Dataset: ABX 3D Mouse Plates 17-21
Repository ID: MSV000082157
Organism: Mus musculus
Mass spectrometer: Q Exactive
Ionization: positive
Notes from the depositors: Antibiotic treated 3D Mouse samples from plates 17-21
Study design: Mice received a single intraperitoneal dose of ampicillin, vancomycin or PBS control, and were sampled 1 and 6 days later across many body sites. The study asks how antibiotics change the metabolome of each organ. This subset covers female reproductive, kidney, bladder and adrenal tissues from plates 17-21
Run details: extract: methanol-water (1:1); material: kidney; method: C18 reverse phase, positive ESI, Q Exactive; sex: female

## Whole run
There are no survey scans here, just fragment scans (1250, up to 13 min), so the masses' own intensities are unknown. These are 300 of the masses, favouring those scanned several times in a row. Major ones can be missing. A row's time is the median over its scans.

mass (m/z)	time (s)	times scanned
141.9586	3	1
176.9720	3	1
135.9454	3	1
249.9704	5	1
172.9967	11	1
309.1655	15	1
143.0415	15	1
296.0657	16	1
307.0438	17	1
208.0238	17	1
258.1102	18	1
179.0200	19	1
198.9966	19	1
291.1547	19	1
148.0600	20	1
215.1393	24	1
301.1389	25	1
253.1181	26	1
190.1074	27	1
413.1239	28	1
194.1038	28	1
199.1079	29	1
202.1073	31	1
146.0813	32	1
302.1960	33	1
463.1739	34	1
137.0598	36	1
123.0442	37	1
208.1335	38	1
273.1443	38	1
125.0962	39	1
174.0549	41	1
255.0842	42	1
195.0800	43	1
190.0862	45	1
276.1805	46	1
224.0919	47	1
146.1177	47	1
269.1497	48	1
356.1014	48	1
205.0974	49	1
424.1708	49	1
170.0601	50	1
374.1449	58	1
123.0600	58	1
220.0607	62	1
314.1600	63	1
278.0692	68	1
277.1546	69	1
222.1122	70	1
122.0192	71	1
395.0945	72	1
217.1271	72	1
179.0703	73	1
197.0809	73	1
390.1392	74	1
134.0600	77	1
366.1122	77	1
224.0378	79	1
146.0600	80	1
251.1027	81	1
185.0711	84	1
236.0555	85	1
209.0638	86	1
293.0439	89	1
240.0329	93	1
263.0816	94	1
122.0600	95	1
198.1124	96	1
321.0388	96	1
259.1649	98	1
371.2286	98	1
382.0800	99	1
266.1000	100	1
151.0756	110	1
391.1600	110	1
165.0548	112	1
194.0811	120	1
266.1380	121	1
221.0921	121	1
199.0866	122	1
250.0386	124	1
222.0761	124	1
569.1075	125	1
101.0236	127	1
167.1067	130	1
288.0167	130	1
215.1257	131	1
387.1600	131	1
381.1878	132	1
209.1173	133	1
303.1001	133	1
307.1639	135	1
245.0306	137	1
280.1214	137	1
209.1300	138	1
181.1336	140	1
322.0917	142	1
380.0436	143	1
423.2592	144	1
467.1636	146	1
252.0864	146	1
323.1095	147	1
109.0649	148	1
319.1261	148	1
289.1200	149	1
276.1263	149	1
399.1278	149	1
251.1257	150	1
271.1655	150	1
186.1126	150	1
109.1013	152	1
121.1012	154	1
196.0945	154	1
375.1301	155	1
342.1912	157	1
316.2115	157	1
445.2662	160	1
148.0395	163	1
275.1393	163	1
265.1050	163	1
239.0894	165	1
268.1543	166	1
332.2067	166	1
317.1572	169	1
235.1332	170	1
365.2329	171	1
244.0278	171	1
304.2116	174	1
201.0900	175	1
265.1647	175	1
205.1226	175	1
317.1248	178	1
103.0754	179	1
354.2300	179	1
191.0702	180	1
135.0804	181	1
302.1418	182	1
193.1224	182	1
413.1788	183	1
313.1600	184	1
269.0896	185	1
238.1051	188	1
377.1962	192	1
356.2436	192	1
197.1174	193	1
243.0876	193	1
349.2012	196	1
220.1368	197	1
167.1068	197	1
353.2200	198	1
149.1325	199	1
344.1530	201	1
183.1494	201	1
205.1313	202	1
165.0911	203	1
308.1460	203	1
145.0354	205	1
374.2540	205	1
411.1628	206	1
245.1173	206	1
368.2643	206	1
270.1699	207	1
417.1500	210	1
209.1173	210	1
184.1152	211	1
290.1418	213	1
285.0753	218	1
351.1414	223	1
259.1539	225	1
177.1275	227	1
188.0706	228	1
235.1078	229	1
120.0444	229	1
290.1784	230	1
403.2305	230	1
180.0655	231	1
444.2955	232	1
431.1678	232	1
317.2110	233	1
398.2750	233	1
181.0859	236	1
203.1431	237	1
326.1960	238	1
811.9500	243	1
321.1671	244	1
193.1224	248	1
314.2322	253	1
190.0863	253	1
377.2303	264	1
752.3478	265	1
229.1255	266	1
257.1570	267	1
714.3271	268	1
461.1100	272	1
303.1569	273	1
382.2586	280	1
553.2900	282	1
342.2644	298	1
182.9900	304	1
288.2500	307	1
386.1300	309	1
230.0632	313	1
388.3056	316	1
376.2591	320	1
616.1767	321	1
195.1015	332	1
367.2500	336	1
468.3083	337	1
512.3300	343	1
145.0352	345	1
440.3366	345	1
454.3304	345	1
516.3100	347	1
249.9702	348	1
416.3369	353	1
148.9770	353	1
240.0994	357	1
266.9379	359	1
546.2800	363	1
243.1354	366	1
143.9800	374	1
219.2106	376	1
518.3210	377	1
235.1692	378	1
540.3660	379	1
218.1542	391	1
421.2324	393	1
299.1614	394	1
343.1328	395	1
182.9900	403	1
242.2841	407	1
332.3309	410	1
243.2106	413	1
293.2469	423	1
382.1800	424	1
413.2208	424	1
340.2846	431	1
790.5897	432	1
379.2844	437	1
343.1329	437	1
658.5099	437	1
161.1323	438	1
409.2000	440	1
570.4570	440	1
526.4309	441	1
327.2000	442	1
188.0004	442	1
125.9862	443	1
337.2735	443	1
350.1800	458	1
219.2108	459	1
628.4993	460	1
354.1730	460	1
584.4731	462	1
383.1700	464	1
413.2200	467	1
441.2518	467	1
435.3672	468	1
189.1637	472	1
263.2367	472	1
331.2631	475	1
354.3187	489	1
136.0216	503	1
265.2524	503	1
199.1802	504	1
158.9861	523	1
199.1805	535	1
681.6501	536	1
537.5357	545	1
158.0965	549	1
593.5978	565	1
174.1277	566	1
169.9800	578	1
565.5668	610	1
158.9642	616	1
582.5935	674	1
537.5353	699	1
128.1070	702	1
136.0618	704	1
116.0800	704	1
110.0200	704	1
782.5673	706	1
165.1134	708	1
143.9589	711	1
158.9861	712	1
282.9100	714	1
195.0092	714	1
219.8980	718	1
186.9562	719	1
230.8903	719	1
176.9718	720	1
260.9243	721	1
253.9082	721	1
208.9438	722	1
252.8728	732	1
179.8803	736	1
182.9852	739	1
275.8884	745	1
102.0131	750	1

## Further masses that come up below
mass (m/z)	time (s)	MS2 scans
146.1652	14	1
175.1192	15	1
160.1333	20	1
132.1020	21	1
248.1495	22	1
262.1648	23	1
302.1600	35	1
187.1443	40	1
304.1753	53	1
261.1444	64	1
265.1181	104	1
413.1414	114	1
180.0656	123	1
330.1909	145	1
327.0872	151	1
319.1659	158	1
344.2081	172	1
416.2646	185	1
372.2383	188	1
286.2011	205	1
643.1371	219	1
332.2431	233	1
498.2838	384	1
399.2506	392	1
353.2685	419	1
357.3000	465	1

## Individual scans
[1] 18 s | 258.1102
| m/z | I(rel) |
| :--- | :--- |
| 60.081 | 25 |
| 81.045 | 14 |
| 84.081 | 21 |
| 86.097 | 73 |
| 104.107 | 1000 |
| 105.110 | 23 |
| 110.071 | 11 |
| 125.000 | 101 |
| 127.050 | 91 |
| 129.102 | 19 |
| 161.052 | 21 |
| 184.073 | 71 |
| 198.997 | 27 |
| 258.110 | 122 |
Putatively Glycero-3-phosphocholine (C8H21NO6P, [M]+): C[N+](C)(C)CCOP(=O)(O)OCC(O)CO. Class: Lipids and lipid-like molecules / Glycerophospholipids.
Peak assignments:
- 60.081: C3H10N+
- 86.097: C5H12N+
- 104.107: C5H14NO+
- 125.000: C2H6O4P+
- 184.073: C5H15NO4P+ loss of C3H6O2
- 258.110: C8H21NO6P+ precursor

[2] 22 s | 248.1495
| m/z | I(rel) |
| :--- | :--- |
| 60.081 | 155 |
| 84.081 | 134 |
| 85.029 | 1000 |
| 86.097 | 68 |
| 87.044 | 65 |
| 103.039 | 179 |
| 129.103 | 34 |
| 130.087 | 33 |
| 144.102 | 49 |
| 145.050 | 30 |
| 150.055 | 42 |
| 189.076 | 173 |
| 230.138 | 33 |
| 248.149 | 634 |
Lipid: CAR 4:0;O (C11H21NO5, [M+H]+).
Peak assignments:
- 60.081: C3H10N+
- 84.081: C5H10N+
- 85.029: C4H5O2+
- 86.097: C5H12N+
- 87.044: C4H7O2+
- 103.039: C4H7O3+
- 144.102: C7H14NO2+
- 150.055: C8H8NO2+
- 189.076: C8H13O5+ loss of C3H9N
- 248.149: C11H22NO5+ precursor

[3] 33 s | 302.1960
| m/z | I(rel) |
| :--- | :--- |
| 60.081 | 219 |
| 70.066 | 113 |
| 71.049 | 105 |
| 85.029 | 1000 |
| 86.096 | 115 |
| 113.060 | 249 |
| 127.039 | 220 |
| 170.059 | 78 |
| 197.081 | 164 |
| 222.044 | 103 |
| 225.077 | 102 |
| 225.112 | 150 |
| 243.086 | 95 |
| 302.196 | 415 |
Fragments are those of a acylcarnitine. Mass fits CAR 8:1;O, C15H27NO5, as [M+H]+. The places of the oxygens and of any double bond are not determined.
Peak assignments:
- 60.081: C3H10N+
- 70.066: C4H8N+
- 71.049: C4H7O+
- 85.029: C4H5O2+
- 86.096: C5H12N+
- 113.060: C6H9O2+
- 127.039: C6H7O3+
- 225.112: C12H17O4+
- 302.196: C15H28NO5+ precursor

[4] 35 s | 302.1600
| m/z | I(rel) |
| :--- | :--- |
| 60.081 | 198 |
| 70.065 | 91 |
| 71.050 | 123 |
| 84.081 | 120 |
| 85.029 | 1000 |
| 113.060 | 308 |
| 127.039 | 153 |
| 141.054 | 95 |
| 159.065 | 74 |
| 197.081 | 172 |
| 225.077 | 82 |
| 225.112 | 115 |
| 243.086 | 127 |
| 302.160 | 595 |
[M+H]+ of CAR 7:2;O2, C14H23NO6 (rule-based lipid annotation). Only the carbons, unsaturation and extra oxygens of the chain are known.
Peak assignments:
- 60.081: C3H10N+
- 70.065: C4H8N+
- 71.050: C4H7O+
- 84.081: C5H10N+
- 85.029: C4H5O2+
- 113.060: C6H9O2+
- 127.039: C6H7O3+
- 141.054: C7H9O3+
- 159.065: C7H11O4+
- 197.081: C10H13O4+
- 225.077: C11H13O5+
- 225.112: C12H17O4+ loss of C2H7NO2
- 243.086: C11H15O6+ loss of C3H9N
- 302.160: C14H24NO6+ precursor

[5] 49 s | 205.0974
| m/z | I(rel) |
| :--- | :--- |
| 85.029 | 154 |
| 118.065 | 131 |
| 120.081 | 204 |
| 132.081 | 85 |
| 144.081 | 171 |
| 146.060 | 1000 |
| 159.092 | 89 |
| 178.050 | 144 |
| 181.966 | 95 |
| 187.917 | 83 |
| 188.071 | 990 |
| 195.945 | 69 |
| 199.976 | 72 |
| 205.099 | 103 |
[M+H]+ of C11H12N2O2. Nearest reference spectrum Tryptophan, NC(Cc1c[nH]c2ccccc12)C(=O)O; the fit is partial, so an isomer is as likely. The isomer O=C(O)CNCc1c[nH]c2ccccc12 fits about as well. (Organoheterocyclic compounds > Indoles and derivatives).
Peak assignments:
- 118.065: C8H8N+ loss of C3H5NO2
- 132.081: C9H10N+ loss of C2H3NO2
- 144.081: C10H10N+ loss of CH3NO2
- 146.060: C9H8NO+ loss of C2H5NO
- 159.092: C10H11N2+ loss of CH2O2
- 188.071: C11H10NO2+ loss of NH3
- 205.099: C11H13N2O2+ precursor

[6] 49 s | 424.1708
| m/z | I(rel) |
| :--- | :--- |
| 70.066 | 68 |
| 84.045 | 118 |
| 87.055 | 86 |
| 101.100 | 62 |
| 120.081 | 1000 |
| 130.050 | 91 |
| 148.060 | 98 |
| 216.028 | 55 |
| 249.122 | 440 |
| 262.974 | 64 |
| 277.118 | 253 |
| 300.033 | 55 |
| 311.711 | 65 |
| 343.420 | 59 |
Tentatively Phe-Glu-Glu, NC(Cc1ccccc1)C(=O)NC(CCC(=O)O)C(=O)NC(CCC(=O)O)C(=O)O or a related isomer (C19H25N3O8, [M+H]+). Estimated probability 0.52.
Structure candidates for C19H25N3O8 [M+H]+, most likely first:
- Phe-Glu-Glu, NC(Cc1ccccc1)C(=O)NC(CCC(=O)O)C(=O)NC(CCC(=O)O)C(=O)O, p=0.35
- not listed, p=0.65
Peak assignments:
- 70.066: C4H8N+
- 84.045: C4H6NO+
- 87.055: C3H7N2O+
- 120.081: C8H10N+
- 130.050: C5H8NO3+
- 148.060: C5H10NO4+
- 277.118: C14H17N2O4+

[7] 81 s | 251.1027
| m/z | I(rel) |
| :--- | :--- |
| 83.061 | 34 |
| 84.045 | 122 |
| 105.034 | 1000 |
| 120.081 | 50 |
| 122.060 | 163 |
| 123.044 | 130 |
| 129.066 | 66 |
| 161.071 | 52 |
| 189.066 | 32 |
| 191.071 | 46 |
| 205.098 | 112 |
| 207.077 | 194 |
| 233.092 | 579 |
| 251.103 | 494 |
Tentatively 5-amino-2-benzamido-5-oxopentanoic acid, NC(=O)CCC(NC(=O)c1ccccc1)C(=O)O (C12H14N2O4, [M+H]+). Estimated probability 0.69. Likely class: Carboxylic acids and derivatives.
Structure candidates for C12H14N2O4 [M+H]+, most likely first:
- 5-amino-2-benzamido-5-oxopentanoic acid, NC(=O)CCC(NC(=O)c1ccccc1)C(=O)O, p=0.69
- not listed, p=0.31
Peak assignments:
- 84.045: C4H6NO+
- 105.034: C7H5O+
- 120.081: C8H10N+
- 122.060: C7H8NO+
- 123.044: C7H7O2+
- 129.066: C5H9N2O2+
- 161.071: C9H9N2O+ loss of C3H6O3
- 191.071: C11H11O3+ loss of CH4N2O
- 205.098: C11H13N2O2+ loss of CH2O2
- 207.077: C10H11N2O3+ loss of C2H4O
- 233.092: C12H13N2O3+ loss of H2O
- 251.103: C12H15N2O4+ precursor

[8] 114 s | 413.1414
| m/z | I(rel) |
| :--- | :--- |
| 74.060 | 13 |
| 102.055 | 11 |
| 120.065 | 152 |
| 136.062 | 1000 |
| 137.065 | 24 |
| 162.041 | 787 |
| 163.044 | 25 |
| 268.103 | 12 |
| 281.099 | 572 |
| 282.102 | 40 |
Level 2: N6-Threonylcarbamoyladenosine | C15H20N6O8 | [M+H]+ | CC(O)C(NC(=O)Nc1ncnc2c1ncn2C1OC(CO)C(O)C1O)C(=O)O. Compound class: Nucleosides, nucleotides, and analogues / Purine nucleosides.
Peak assignments:
- 74.060: C3H8NO+
- 102.055: C4H8NO2+
- 120.065: C4H10NO3+
- 136.062: C5H6N5+ protonated adenine
- 162.041: C6H4N5O+
- 281.099: C10H13N6O4+

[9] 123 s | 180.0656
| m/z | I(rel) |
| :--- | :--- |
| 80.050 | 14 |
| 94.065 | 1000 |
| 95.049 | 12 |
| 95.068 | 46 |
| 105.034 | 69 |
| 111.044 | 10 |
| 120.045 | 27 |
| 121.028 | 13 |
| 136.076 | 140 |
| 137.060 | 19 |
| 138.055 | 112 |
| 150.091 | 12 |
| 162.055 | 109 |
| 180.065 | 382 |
Neutral formula C9H9NO3 ([M+H]+); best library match 4-Acetamidobenzoic acid, SMILES CC(=O)Nc1ccc(C(=O)O)cc1. Belongs to Benzenoids / Benzene and substituted derivatives.
Peak assignments:
- 94.065: C6H8N+ loss of C3H2O3
- 120.045: C7H6NO+ loss of C2H4O2
- 136.076: C8H10NO+ loss of CO2
- 138.055: C7H8NO2+ loss of C2H2O
- 162.055: C9H8NO2+ loss of H2O
- 180.065: C9H10NO3+ precursor

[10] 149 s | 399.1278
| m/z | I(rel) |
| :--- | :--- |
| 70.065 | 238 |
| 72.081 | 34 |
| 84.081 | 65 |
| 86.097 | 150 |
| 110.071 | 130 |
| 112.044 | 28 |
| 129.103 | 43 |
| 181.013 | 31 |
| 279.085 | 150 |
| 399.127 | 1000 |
Tentatively Riboflavin, Cc1cc2nc3c(=O)[nH]c(=O)nc-3n(CC(O)C(O)C(O)CO)c2cc1C (C17H20N4O6, [M+Na]+). Estimated probability 0.70.
Structure candidates for C17H20N4O6 [M+Na]+, most likely first:
- Riboflavin, Cc1cc2nc3c(=O)[nH]c(=O)nc-3n(CC(O)C(O)C(O)CO)c2cc1C, p=0.70
- not listed, p=0.30
Peak assignments:
- 70.065: C4H8N+
- 72.081: C4H10N+
- 84.081: C5H10N+
- 86.097: C5H12N+
- 110.071: C5H8N3+
- 129.103: C6H13N2O+
- 399.127: C17H20N4NaO6+ precursor

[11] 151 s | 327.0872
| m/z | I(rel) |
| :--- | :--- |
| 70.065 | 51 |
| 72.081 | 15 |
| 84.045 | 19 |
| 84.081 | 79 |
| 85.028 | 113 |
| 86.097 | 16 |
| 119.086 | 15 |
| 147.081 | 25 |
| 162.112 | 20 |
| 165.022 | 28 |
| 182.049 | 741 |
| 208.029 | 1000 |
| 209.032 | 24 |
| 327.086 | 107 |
Tentatively CSc1nc(NC(=O)NC(C(=O)O)C(C)O)c2[nH]cnc2n1 (C11H14N6O4S, [M+H]+). Estimated probability 0.56.
Structure candidates for C11H14N6O4S [M+H]+, most likely first:
- CSc1nc(NC(=O)NC(C(=O)O)C(C)O)c2[nH]cnc2n1, p=0.56
- not listed, p=0.44
Peak assignments:
- 70.065: C4H8N+
- 84.081: C5H10N+
- 85.028: C4H5O2+
- 182.049: C6H8N5S+
- 208.029: C7H6N5OS+
- 327.086: C11H15N6O4S+ precursor

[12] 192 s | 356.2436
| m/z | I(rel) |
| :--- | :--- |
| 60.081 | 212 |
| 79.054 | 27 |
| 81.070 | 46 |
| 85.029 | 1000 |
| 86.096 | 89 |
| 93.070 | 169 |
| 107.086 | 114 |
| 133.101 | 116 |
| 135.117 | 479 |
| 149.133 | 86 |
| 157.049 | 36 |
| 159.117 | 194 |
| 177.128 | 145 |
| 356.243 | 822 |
acylcarnitine; CAR 12:2;O; C19H33NO5; [M+H]+. Only the carbons, unsaturation and extra oxygens of the chain are known.
Peak assignments:
- 60.081: C3H10N+
- 81.070: C6H9+
- 85.029: C4H5O2+
- 86.096: C5H12N+
- 93.070: C7H9+
- 107.086: C8H11+
- 133.101: C10H13+
- 135.117: C10H15+
- 149.133: C11H17+
- 159.117: C12H15+
- 177.128: C12H17O+
- 356.243: C19H34NO5+ precursor

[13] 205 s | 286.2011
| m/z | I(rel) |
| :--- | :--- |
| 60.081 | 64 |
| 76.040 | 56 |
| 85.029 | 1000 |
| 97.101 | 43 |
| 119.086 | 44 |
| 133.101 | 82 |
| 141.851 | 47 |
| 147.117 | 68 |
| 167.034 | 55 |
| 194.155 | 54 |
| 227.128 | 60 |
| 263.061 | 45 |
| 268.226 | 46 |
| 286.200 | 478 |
Lipid: CAR 8:1 (C15H27NO4, [M+H]+). Double-bond position and branching are not determined.
Peak assignments:
- 60.081: C3H10N+
- 76.040: C2H6NO2+
- 85.029: C4H5O2+
- 97.101: C7H13+
- 119.086: C9H11+
- 133.101: C10H13+
- 147.117: C11H15+
- 227.128: C12H19O4+ loss of C3H9N
- 286.200: C15H28NO4+ precursor

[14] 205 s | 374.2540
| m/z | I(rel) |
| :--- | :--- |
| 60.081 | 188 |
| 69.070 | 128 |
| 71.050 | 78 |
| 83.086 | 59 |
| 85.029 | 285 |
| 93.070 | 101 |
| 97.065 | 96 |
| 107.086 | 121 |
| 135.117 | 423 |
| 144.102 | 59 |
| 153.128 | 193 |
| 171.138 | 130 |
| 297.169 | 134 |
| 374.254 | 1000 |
CAR 12:1;O2, C19H35NO6, [M+H]+; acylcarnitine by its class-specific fragments. Only the carbons, unsaturation and extra oxygens of the chain are known.
Peak assignments:
- 60.081: C3H10N+
- 69.070: C5H9+
- 71.050: C4H7O+
- 83.086: C6H11+
- 85.029: C4H5O2+
- 93.070: C7H9+
- 97.065: C6H9O+
- 107.086: C8H11+
- 135.117: C10H15+
- 144.102: C7H14NO2+
- 153.128: C10H17O+
- 171.138: C10H19O2+
- 297.169: C16H25O5+
- 374.254: C19H36NO6+ precursor

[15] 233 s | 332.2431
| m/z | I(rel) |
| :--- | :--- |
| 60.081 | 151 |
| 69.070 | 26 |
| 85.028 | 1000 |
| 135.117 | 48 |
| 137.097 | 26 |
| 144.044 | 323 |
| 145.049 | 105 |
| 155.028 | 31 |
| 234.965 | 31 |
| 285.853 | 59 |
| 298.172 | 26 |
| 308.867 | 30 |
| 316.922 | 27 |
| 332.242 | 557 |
[M+H]+ of CAR 10:0;O, C17H33NO5 (rule-based lipid annotation).
Peak assignments:
- 60.081: C3H10N+
- 85.028: C4H5O2+
- 135.117: C10H15+
- 332.242: C17H34NO5+ precursor

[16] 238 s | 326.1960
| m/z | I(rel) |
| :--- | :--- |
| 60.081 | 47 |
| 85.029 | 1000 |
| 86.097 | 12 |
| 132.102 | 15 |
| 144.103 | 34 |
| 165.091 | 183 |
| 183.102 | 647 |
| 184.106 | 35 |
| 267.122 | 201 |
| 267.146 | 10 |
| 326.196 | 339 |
acylcarnitine; CAR 10:3;O; C17H27NO5; [M+H]+. The places of the oxygens and of any double bond are not determined.
Peak assignments:
- 60.081: C3H10N+
- 85.029: C4H5O2+
- 165.091: C10H13O2+
- 183.102: C10H15O3+
- 267.122: C14H19O5+ loss of C3H9N
- 326.196: C17H28NO5+ precursor

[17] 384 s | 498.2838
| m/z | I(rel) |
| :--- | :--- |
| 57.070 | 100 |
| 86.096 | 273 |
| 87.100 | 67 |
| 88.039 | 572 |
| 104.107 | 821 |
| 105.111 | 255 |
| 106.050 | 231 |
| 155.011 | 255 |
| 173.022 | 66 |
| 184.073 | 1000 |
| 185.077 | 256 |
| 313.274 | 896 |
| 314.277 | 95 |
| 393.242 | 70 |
Tentatively the lipid LPS 16:0 (C22H44NO9P, [M+H]+). Estimated probability 0.69.
Peak assignments:
- 57.070: C4H9+
- 86.096: C5H12N+
- 88.039: C3H6NO2+
- 104.107: C5H14NO+
- 106.050: C3H8NO3+
- 155.011: C3H8O5P+
- 173.022: C3H10O6P+
- 184.073: C5H15NO4P+
- 313.274: C19H37O3+

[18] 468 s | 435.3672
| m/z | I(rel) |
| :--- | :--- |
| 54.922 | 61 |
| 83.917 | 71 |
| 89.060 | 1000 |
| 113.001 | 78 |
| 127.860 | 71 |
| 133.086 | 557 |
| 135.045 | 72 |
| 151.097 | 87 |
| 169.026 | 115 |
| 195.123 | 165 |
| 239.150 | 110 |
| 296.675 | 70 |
Tentatively CCCCCCCCCCCCCCOCCOCCOCCOCCOCCO or a related isomer (C24H50O6, [M+H]+). Estimated probability 0.69. Likely class: Organooxygen compounds.
Peak assignments:
- 151.097: C6H15O4+
- 195.123: C8H19O5+
- 239.150: C10H23O6+

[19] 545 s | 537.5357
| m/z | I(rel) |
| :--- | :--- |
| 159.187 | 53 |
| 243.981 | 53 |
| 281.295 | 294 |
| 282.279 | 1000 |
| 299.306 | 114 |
Tentatively N-[2-(hexadecanoylamino)ethyl]hexadecanamide, CCCCCCCCCCCCCCCC(=O)NCCNC(=O)CCCCCCCCCCCCCCC or a related isomer (C34H68N2O2, [M+H]+). Estimated probability 0.51. Likely class: Fatty Acyls.
Structure candidates for C34H68N2O2 [M+H]+, most likely first:
- N-[2-(hexadecanoylamino)ethyl]hexadecanamide, CCCCCCCCCCCCCCCC(=O)NCCNC(=O)CCCCCCCCCCCCCCC, p=0.42
- 2-hexyl-N-[2-(2-hexyldecanoylamino)ethyl]decanamide, CCCCCCCCC(CCCCCC)C(=O)NCCNC(=O)C(CCCCCC)CCCCCCCC, p=0.04
- not listed, p=0.54
Peak assignments:
- 281.295: C18H37N2+
- 282.279: C18H36NO+
- 299.306: C18H39N2O+

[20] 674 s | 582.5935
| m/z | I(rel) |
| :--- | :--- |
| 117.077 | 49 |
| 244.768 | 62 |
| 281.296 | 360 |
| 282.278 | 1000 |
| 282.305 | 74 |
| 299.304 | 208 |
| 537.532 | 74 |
Tentatively N-[2-(hexadecanoylamino)ethyl]octadecanamide, CCCCCCCCCCCCCCCCCC(=O)NCCNC(=O)CCCCCCCCCCCCCCC or a related isomer (C36H72N2O2, [M+NH4]+). Estimated probability 0.64.
Peak assignments:
- 281.296: C18H37N2+
- 282.278: C18H36NO+
- 299.304: C18H39N2O+

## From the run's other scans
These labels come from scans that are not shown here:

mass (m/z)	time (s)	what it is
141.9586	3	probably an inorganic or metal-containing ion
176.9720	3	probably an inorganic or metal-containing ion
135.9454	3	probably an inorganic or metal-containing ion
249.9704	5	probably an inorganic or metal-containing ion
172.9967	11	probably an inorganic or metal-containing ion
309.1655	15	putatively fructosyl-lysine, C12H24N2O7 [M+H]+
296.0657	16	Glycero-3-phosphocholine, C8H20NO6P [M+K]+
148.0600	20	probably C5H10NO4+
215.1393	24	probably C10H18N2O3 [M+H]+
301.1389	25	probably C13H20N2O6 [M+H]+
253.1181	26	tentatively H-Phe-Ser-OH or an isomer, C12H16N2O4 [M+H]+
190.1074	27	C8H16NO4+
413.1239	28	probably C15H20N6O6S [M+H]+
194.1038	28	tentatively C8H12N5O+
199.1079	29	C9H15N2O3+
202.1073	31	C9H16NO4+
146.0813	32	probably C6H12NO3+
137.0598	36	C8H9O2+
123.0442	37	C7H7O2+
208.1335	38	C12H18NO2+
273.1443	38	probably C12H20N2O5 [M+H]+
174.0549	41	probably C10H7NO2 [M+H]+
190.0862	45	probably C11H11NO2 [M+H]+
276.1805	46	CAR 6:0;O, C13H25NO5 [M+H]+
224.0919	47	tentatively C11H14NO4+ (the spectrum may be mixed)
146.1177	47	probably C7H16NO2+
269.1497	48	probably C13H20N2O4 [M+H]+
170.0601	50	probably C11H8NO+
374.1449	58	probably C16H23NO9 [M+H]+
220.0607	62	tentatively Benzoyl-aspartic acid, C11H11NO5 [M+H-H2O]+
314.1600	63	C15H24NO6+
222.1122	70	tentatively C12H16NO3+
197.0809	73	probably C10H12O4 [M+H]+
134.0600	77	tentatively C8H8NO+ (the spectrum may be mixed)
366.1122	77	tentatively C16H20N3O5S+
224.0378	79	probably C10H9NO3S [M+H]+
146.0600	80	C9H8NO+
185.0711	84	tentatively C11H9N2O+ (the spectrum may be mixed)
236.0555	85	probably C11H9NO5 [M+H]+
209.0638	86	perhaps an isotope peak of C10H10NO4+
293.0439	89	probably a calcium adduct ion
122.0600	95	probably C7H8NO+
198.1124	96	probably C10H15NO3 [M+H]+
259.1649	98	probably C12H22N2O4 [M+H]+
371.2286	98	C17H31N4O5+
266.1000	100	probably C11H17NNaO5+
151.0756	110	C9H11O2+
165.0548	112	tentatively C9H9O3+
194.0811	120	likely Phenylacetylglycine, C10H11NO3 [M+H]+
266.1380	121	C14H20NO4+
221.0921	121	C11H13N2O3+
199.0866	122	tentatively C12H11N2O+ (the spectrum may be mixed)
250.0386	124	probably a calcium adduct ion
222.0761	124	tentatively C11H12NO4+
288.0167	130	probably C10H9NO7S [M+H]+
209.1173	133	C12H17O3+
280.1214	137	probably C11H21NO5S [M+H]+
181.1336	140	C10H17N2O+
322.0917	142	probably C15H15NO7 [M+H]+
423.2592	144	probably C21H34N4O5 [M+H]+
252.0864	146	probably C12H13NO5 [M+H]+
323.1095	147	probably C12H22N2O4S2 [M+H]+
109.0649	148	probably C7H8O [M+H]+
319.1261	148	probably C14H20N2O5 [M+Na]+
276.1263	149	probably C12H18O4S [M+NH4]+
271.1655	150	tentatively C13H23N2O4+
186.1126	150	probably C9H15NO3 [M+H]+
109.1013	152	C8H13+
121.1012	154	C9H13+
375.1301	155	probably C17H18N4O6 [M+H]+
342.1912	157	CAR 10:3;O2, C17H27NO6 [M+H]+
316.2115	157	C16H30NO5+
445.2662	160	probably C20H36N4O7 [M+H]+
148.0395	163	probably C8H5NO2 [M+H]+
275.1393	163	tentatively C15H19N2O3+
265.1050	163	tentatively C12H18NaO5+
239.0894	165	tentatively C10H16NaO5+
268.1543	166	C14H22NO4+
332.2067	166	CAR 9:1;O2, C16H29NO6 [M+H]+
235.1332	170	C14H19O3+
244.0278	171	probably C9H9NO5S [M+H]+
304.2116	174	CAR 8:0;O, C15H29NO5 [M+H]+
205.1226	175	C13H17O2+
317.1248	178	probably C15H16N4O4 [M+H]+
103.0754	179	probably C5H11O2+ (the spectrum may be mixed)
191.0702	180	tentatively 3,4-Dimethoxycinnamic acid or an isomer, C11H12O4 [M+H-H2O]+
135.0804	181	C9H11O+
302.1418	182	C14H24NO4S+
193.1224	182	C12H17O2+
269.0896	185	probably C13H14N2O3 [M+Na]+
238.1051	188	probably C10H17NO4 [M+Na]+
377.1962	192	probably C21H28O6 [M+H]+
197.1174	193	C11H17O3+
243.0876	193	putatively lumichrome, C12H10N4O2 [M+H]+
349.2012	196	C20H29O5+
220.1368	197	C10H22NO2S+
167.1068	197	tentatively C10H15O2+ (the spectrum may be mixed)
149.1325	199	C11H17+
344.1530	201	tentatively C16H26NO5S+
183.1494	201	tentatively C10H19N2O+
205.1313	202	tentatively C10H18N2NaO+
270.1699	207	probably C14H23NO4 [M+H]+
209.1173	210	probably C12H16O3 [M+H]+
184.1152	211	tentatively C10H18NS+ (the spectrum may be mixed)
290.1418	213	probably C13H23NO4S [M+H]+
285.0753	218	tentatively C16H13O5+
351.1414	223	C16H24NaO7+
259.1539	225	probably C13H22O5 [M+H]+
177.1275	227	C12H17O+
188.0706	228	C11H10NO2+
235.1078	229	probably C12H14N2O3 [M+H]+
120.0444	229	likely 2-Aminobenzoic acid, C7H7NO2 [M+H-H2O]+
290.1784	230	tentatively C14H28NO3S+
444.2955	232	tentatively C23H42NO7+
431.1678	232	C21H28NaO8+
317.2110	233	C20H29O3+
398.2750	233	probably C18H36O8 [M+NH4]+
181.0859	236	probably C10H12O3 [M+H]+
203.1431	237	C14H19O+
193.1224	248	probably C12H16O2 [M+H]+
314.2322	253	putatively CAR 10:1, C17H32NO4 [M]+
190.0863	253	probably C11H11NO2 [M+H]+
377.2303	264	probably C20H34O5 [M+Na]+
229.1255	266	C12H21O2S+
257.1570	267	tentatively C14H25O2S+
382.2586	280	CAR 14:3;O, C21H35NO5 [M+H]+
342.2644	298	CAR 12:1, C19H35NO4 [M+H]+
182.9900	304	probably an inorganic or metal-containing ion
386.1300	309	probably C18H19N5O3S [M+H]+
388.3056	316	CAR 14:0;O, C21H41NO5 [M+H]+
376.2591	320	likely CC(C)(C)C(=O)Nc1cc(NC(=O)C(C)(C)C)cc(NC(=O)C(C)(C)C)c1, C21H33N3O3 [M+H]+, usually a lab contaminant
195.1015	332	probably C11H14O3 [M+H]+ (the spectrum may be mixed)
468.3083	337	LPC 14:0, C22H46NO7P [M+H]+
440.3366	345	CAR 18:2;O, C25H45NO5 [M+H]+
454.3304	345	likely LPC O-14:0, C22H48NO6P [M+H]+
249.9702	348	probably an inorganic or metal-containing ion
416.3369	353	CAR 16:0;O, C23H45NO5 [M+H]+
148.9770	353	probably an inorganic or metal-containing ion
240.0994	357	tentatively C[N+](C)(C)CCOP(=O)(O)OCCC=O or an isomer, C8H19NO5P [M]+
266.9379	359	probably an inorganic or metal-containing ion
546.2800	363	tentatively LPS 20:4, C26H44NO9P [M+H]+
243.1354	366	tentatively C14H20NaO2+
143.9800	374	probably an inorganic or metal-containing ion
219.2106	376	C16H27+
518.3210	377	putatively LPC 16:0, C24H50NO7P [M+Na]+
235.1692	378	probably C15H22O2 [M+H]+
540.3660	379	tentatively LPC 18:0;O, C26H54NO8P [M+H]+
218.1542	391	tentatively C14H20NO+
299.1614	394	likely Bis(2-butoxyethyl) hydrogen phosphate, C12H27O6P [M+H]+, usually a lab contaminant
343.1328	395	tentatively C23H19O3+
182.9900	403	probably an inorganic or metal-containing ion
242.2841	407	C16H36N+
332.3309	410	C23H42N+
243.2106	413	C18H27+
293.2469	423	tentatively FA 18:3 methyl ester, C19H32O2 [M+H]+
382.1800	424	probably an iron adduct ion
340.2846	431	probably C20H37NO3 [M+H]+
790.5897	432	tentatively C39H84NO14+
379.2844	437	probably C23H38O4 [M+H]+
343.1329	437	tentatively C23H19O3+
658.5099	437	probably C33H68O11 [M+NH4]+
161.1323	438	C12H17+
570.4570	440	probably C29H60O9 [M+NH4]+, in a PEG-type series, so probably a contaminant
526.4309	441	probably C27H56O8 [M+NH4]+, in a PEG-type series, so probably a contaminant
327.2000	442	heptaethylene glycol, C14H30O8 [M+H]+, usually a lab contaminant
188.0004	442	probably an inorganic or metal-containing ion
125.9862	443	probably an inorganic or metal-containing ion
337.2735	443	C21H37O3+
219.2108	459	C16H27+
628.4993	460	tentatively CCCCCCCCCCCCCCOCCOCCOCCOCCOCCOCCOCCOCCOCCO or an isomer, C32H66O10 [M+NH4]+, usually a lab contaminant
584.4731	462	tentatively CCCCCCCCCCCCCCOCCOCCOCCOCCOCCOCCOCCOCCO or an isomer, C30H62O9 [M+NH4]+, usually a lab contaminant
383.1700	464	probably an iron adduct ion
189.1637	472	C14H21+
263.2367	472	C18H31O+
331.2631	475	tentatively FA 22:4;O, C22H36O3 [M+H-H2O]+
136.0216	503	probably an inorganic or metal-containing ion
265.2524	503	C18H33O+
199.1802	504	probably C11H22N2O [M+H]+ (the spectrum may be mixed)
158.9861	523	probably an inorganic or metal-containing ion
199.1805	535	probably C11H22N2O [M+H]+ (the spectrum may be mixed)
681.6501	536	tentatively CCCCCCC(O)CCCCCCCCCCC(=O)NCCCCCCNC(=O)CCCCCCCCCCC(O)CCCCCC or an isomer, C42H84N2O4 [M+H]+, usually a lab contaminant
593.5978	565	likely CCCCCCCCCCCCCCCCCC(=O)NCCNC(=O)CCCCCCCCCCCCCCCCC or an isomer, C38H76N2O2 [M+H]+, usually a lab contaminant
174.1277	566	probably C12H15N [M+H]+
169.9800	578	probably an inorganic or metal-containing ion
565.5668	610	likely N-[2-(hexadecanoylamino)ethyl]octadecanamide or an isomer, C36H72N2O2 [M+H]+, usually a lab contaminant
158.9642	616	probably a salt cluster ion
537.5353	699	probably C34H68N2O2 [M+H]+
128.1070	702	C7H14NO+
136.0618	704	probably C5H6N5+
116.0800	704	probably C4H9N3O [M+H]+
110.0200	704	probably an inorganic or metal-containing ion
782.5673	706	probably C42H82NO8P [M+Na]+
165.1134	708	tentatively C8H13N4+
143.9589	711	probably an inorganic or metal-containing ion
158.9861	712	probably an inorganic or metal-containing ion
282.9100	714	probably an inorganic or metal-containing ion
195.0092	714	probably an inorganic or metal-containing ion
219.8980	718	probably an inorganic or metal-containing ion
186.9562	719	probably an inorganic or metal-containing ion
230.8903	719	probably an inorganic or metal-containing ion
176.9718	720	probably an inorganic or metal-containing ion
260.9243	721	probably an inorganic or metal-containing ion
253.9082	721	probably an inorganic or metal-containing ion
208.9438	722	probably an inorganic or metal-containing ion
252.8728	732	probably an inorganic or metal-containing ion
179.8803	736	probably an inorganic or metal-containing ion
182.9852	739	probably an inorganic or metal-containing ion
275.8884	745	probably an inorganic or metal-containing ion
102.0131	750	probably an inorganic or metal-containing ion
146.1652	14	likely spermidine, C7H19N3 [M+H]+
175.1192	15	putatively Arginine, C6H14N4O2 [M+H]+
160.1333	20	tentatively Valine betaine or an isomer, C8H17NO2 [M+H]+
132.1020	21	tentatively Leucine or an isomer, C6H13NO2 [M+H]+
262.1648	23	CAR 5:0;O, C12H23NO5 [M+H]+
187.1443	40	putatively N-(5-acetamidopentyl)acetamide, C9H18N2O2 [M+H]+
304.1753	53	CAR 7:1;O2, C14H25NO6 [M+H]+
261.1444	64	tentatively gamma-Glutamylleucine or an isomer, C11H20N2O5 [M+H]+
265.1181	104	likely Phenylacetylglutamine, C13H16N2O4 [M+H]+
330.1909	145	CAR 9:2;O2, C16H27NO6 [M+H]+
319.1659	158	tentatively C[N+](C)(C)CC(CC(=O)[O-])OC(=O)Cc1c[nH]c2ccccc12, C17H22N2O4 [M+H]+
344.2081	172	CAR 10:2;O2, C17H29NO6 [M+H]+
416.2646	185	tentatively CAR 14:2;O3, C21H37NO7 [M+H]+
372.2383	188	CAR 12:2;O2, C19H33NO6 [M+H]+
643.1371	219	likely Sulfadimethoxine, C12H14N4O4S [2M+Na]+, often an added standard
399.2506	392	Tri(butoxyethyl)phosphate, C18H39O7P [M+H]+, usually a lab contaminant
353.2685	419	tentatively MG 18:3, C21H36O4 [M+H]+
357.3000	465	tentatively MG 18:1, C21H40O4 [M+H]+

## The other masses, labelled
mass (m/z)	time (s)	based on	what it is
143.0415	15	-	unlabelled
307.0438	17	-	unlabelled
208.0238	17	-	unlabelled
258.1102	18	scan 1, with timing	putatively Glycero-3-phosphocholine, C8H21NO6P [M]+, though it may just be [M+H]+ of the molecule that gives 296.0657 (Glycero-3-phosphocholine)
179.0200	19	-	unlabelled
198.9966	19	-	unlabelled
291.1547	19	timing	probably [M+H-H2O]+ of the molecule that gives 309.1655 (putatively fructosyl-lysine)
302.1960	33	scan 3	CAR 8:1;O, C15H27NO5 [M+H]+
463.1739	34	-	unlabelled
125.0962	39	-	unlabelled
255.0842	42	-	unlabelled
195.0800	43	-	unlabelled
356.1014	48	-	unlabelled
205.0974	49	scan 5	tentatively Tryptophan or an isomer, C11H12N2O2 [M+H]+
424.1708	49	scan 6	tentatively Phe-Glu-Glu or an isomer, C19H25N3O8 [M+H]+
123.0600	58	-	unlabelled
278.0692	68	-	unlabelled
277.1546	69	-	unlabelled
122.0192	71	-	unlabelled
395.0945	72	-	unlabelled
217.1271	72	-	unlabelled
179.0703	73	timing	probably [M+H-H2O]+ of the molecule that gives 197.0809 (C10H12O4)
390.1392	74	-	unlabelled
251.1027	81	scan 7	tentatively 5-amino-2-benzamido-5-oxopentanoic acid, C12H14N2O4 [M+H]+
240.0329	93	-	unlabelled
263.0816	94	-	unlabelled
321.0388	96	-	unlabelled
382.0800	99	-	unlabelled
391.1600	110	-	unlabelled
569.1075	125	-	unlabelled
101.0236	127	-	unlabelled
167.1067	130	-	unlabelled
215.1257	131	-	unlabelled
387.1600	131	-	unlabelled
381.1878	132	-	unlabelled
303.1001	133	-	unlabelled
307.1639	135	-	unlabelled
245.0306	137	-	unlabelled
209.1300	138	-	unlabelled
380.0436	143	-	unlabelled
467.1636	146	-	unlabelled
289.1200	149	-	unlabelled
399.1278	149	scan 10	tentatively Riboflavin, C17H20N4O6 [M+Na]+
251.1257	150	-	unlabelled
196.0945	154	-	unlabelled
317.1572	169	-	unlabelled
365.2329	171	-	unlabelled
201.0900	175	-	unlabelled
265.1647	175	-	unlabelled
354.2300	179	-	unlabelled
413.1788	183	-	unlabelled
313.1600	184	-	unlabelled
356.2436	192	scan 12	CAR 12:2;O, C19H33NO5 [M+H]+
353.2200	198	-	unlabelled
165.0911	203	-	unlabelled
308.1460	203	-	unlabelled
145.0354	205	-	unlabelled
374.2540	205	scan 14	CAR 12:1;O2, C19H35NO6 [M+H]+
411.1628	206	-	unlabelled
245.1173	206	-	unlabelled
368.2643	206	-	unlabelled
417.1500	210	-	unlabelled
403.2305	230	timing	probably [M+Na]+ of the molecule that gives 398.2750 (C18H36O8)
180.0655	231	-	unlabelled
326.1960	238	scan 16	CAR 10:3;O, C17H27NO5 [M+H]+
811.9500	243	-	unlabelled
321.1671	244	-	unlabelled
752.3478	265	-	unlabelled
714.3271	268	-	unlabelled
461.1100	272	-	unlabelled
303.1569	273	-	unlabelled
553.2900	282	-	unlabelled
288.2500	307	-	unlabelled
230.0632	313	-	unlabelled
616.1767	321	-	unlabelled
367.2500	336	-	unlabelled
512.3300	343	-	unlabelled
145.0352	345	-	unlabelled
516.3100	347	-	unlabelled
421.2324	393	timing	probably [M+Na]+ of the molecule that gives 399.2506 (Tri(butoxyethyl)phosphate), usually a lab contaminant
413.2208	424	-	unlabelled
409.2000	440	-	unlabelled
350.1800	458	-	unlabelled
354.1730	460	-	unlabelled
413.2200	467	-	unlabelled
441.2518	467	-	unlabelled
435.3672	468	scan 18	tentatively CCCCCCCCCCCCCCOCCOCCOCCOCCOCCO or an isomer, C24H50O6 [M+H]+, usually a lab contaminant
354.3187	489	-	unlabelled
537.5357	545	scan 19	tentatively N-[2-(hexadecanoylamino)ethyl]hexadecanamide or an isomer, C34H68N2O2 [M+H]+, usually a lab contaminant
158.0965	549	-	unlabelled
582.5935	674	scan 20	tentatively N-[2-(hexadecanoylamino)ethyl]octadecanamide or an isomer, C36H72N2O2 [M+NH4]+, usually a lab contaminant
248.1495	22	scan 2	CAR 4:0;O, C11H21NO5 [M+H]+
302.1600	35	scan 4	CAR 7:2;O2, C14H23NO6 [M+H]+
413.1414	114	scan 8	putatively N6-Threonylcarbamoyladenosine, C15H20N6O8 [M+H]+
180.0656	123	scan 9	putatively 4-Acetamidobenzoic acid, C9H9NO3 [M+H]+
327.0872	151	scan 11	tentatively CSc1nc(NC(=O)NC(C(=O)O)C(C)O)c2[nH]cnc2n1, C11H14N6O4S [M+H]+
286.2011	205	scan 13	CAR 8:1, C15H27NO4 [M+H]+
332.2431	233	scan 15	CAR 10:0;O, C17H33NO5 [M+H]+
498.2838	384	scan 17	tentatively LPS 16:0, C22H44NO9P [M+H]+

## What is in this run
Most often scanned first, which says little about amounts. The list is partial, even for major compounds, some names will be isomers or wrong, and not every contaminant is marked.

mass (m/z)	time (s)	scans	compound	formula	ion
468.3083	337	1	LPC 14:0	C22H46NO7P	[M+H]+
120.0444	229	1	likely 2-Aminobenzoic acid	C7H7NO2	[M+H-H2O]+
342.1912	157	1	CAR 10:3;O2	C17H27NO6	[M+H]+
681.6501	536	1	tentatively CCCCCCC(O)CCCCCCCCCCC(=O)NCCCCCCNC(=O)CCCCCCCCCCC(O)CCCCCC or an isomer, usually a lab contaminant	C42H84N2O4	[M+H]+
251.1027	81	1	tentatively 5-amino-2-benzamido-5-oxopentanoic acid	C12H14N2O4	[M+H]+
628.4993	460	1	tentatively CCCCCCCCCCCCCCOCCOCCOCCOCCOCCOCCOCCOCCOCCO or an isomer, usually a lab contaminant	C32H66O10	[M+NH4]+
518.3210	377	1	putatively LPC 16:0	C24H50NO7P	[M+Na]+
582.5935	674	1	tentatively N-[2-(hexadecanoylamino)ethyl]octadecanamide or an isomer, usually a lab contaminant	C36H72N2O2	[M+NH4]+
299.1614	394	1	likely Bis(2-butoxyethyl) hydrogen phosphate, usually a lab contaminant	C12H27O6P	[M+H]+
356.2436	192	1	CAR 12:2;O	C19H33NO5	[M+H]+
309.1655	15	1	putatively fructosyl-lysine	C12H24N2O7	[M+H]+
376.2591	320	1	likely CC(C)(C)C(=O)Nc1cc(NC(=O)C(C)(C)C)cc(NC(=O)C(C)(C)C)c1, usually a lab contaminant	C21H33N3O3	[M+H]+
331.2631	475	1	tentatively FA 22:4;O	C22H36O3	[M+H-H2O]+
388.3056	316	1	CAR 14:0;O	C21H41NO5	[M+H]+
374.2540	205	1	CAR 12:1;O2	C19H35NO6	[M+H]+
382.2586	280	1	CAR 14:3;O	C21H35NO5	[M+H]+
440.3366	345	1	CAR 18:2;O	C25H45NO5	[M+H]+
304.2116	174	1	CAR 8:0;O	C15H29NO5	[M+H]+
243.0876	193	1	putatively lumichrome	C12H10N4O2	[M+H]+
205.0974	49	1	tentatively Tryptophan or an isomer	C11H12N2O2	[M+H]+
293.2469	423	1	tentatively FA 18:3 methyl ester	C19H32O2	[M+H]+
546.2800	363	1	tentatively LPS 20:4	C26H44NO9P	[M+H]+
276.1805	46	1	CAR 6:0;O	C13H25NO5	[M+H]+
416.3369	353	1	CAR 16:0;O	C23H45NO5	[M+H]+
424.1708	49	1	tentatively Phe-Glu-Glu or an isomer	C19H25N3O8	[M+H]+
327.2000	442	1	heptaethylene glycol, usually a lab contaminant	C14H30O8	[M+H]+
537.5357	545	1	tentatively N-[2-(hexadecanoylamino)ethyl]hexadecanamide or an isomer, usually a lab contaminant	C34H68N2O2	[M+H]+
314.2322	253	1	putatively CAR 10:1	C17H32NO4	[M]+
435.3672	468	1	tentatively CCCCCCCCCCCCCCOCCOCCOCCOCCOCCO or an isomer, usually a lab contaminant	C24H50O6	[M+H]+
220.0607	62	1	tentatively Benzoyl-aspartic acid	C11H11NO5	[M+H-H2O]+
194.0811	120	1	likely Phenylacetylglycine	C10H11NO3	[M+H]+
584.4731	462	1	tentatively CCCCCCCCCCCCCCOCCOCCOCCOCCOCCOCCOCCOCCO or an isomer, usually a lab contaminant	C30H62O9	[M+NH4]+
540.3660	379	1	tentatively LPC 18:0;O	C26H54NO8P	[M+H]+
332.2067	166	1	CAR 9:1;O2	C16H29NO6	[M+H]+
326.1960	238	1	CAR 10:3;O	C17H27NO5	[M+H]+
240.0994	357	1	tentatively C[N+](C)(C)CCOP(=O)(O)OCCC=O or an isomer	C8H19NO5P	[M]+
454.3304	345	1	likely LPC O-14:0	C22H48NO6P	[M+H]+
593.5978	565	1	likely CCCCCCCCCCCCCCCCCC(=O)NCCNC(=O)CCCCCCCCCCCCCCCCC or an isomer, usually a lab contaminant	C38H76N2O2	[M+H]+
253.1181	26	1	tentatively H-Phe-Ser-OH or an isomer	C12H16N2O4	[M+H]+
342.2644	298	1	CAR 12:1	C19H35NO4	[M+H]+
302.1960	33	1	CAR 8:1;O	C15H27NO5	[M+H]+
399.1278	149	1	tentatively Riboflavin	C17H20N4O6	[M+Na]+
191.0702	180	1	tentatively 3,4-Dimethoxycinnamic acid or an isomer	C11H12O4	[M+H-H2O]+
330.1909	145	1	CAR 9:2;O2	C16H27NO6	[M+H]+
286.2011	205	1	CAR 8:1	C15H27NO4	[M+H]+
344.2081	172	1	CAR 10:2;O2	C17H29NO6	[M+H]+
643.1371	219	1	likely Sulfadimethoxine, often an added standard	C12H14N4O4S	[2M+Na]+
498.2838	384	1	tentatively LPS 16:0	C22H44NO9P	[M+H]+
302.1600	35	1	CAR 7:2;O2	C14H23NO6	[M+H]+
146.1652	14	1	likely spermidine	C7H19N3	[M+H]+
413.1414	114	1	putatively N6-Threonylcarbamoyladenosine	C15H20N6O8	[M+H]+
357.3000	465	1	tentatively MG 18:1	C21H40O4	[M+H]+
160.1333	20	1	tentatively Valine betaine or an isomer	C8H17NO2	[M+H]+
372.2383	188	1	CAR 12:2;O2	C19H33NO6	[M+H]+
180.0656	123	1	putatively 4-Acetamidobenzoic acid	C9H9NO3	[M+H]+
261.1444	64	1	tentatively gamma-Glutamylleucine or an isomer	C11H20N2O5	[M+H]+
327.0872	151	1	tentatively CSc1nc(NC(=O)NC(C(=O)O)C(C)O)c2[nH]cnc2n1	C11H14N6O4S	[M+H]+
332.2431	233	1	CAR 10:0;O	C17H33NO5	[M+H]+
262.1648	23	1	CAR 5:0;O	C12H23NO5	[M+H]+
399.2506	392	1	Tri(butoxyethyl)phosphate, usually a lab contaminant	C18H39O7P	[M+H]+
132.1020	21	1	tentatively Leucine or an isomer	C6H13NO2	[M+H]+
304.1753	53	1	CAR 7:1;O2	C14H25NO6	[M+H]+
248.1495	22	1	CAR 4:0;O	C11H21NO5	[M+H]+
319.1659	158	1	tentatively C[N+](C)(C)CC(CC(=O)[O-])OC(=O)Cc1c[nH]c2ccccc12	C17H22N2O4	[M+H]+
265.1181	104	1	likely Phenylacetylglutamine	C13H16N2O4	[M+H]+
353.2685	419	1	tentatively MG 18:3	C21H36O4	[M+H]+
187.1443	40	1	putatively N-(5-acetamidopentyl)acetamide	C9H18N2O2	[M+H]+
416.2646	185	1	tentatively CAR 14:2;O3	C21H37NO7	[M+H]+
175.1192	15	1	putatively Arginine	C6H14N4O2	[M+H]+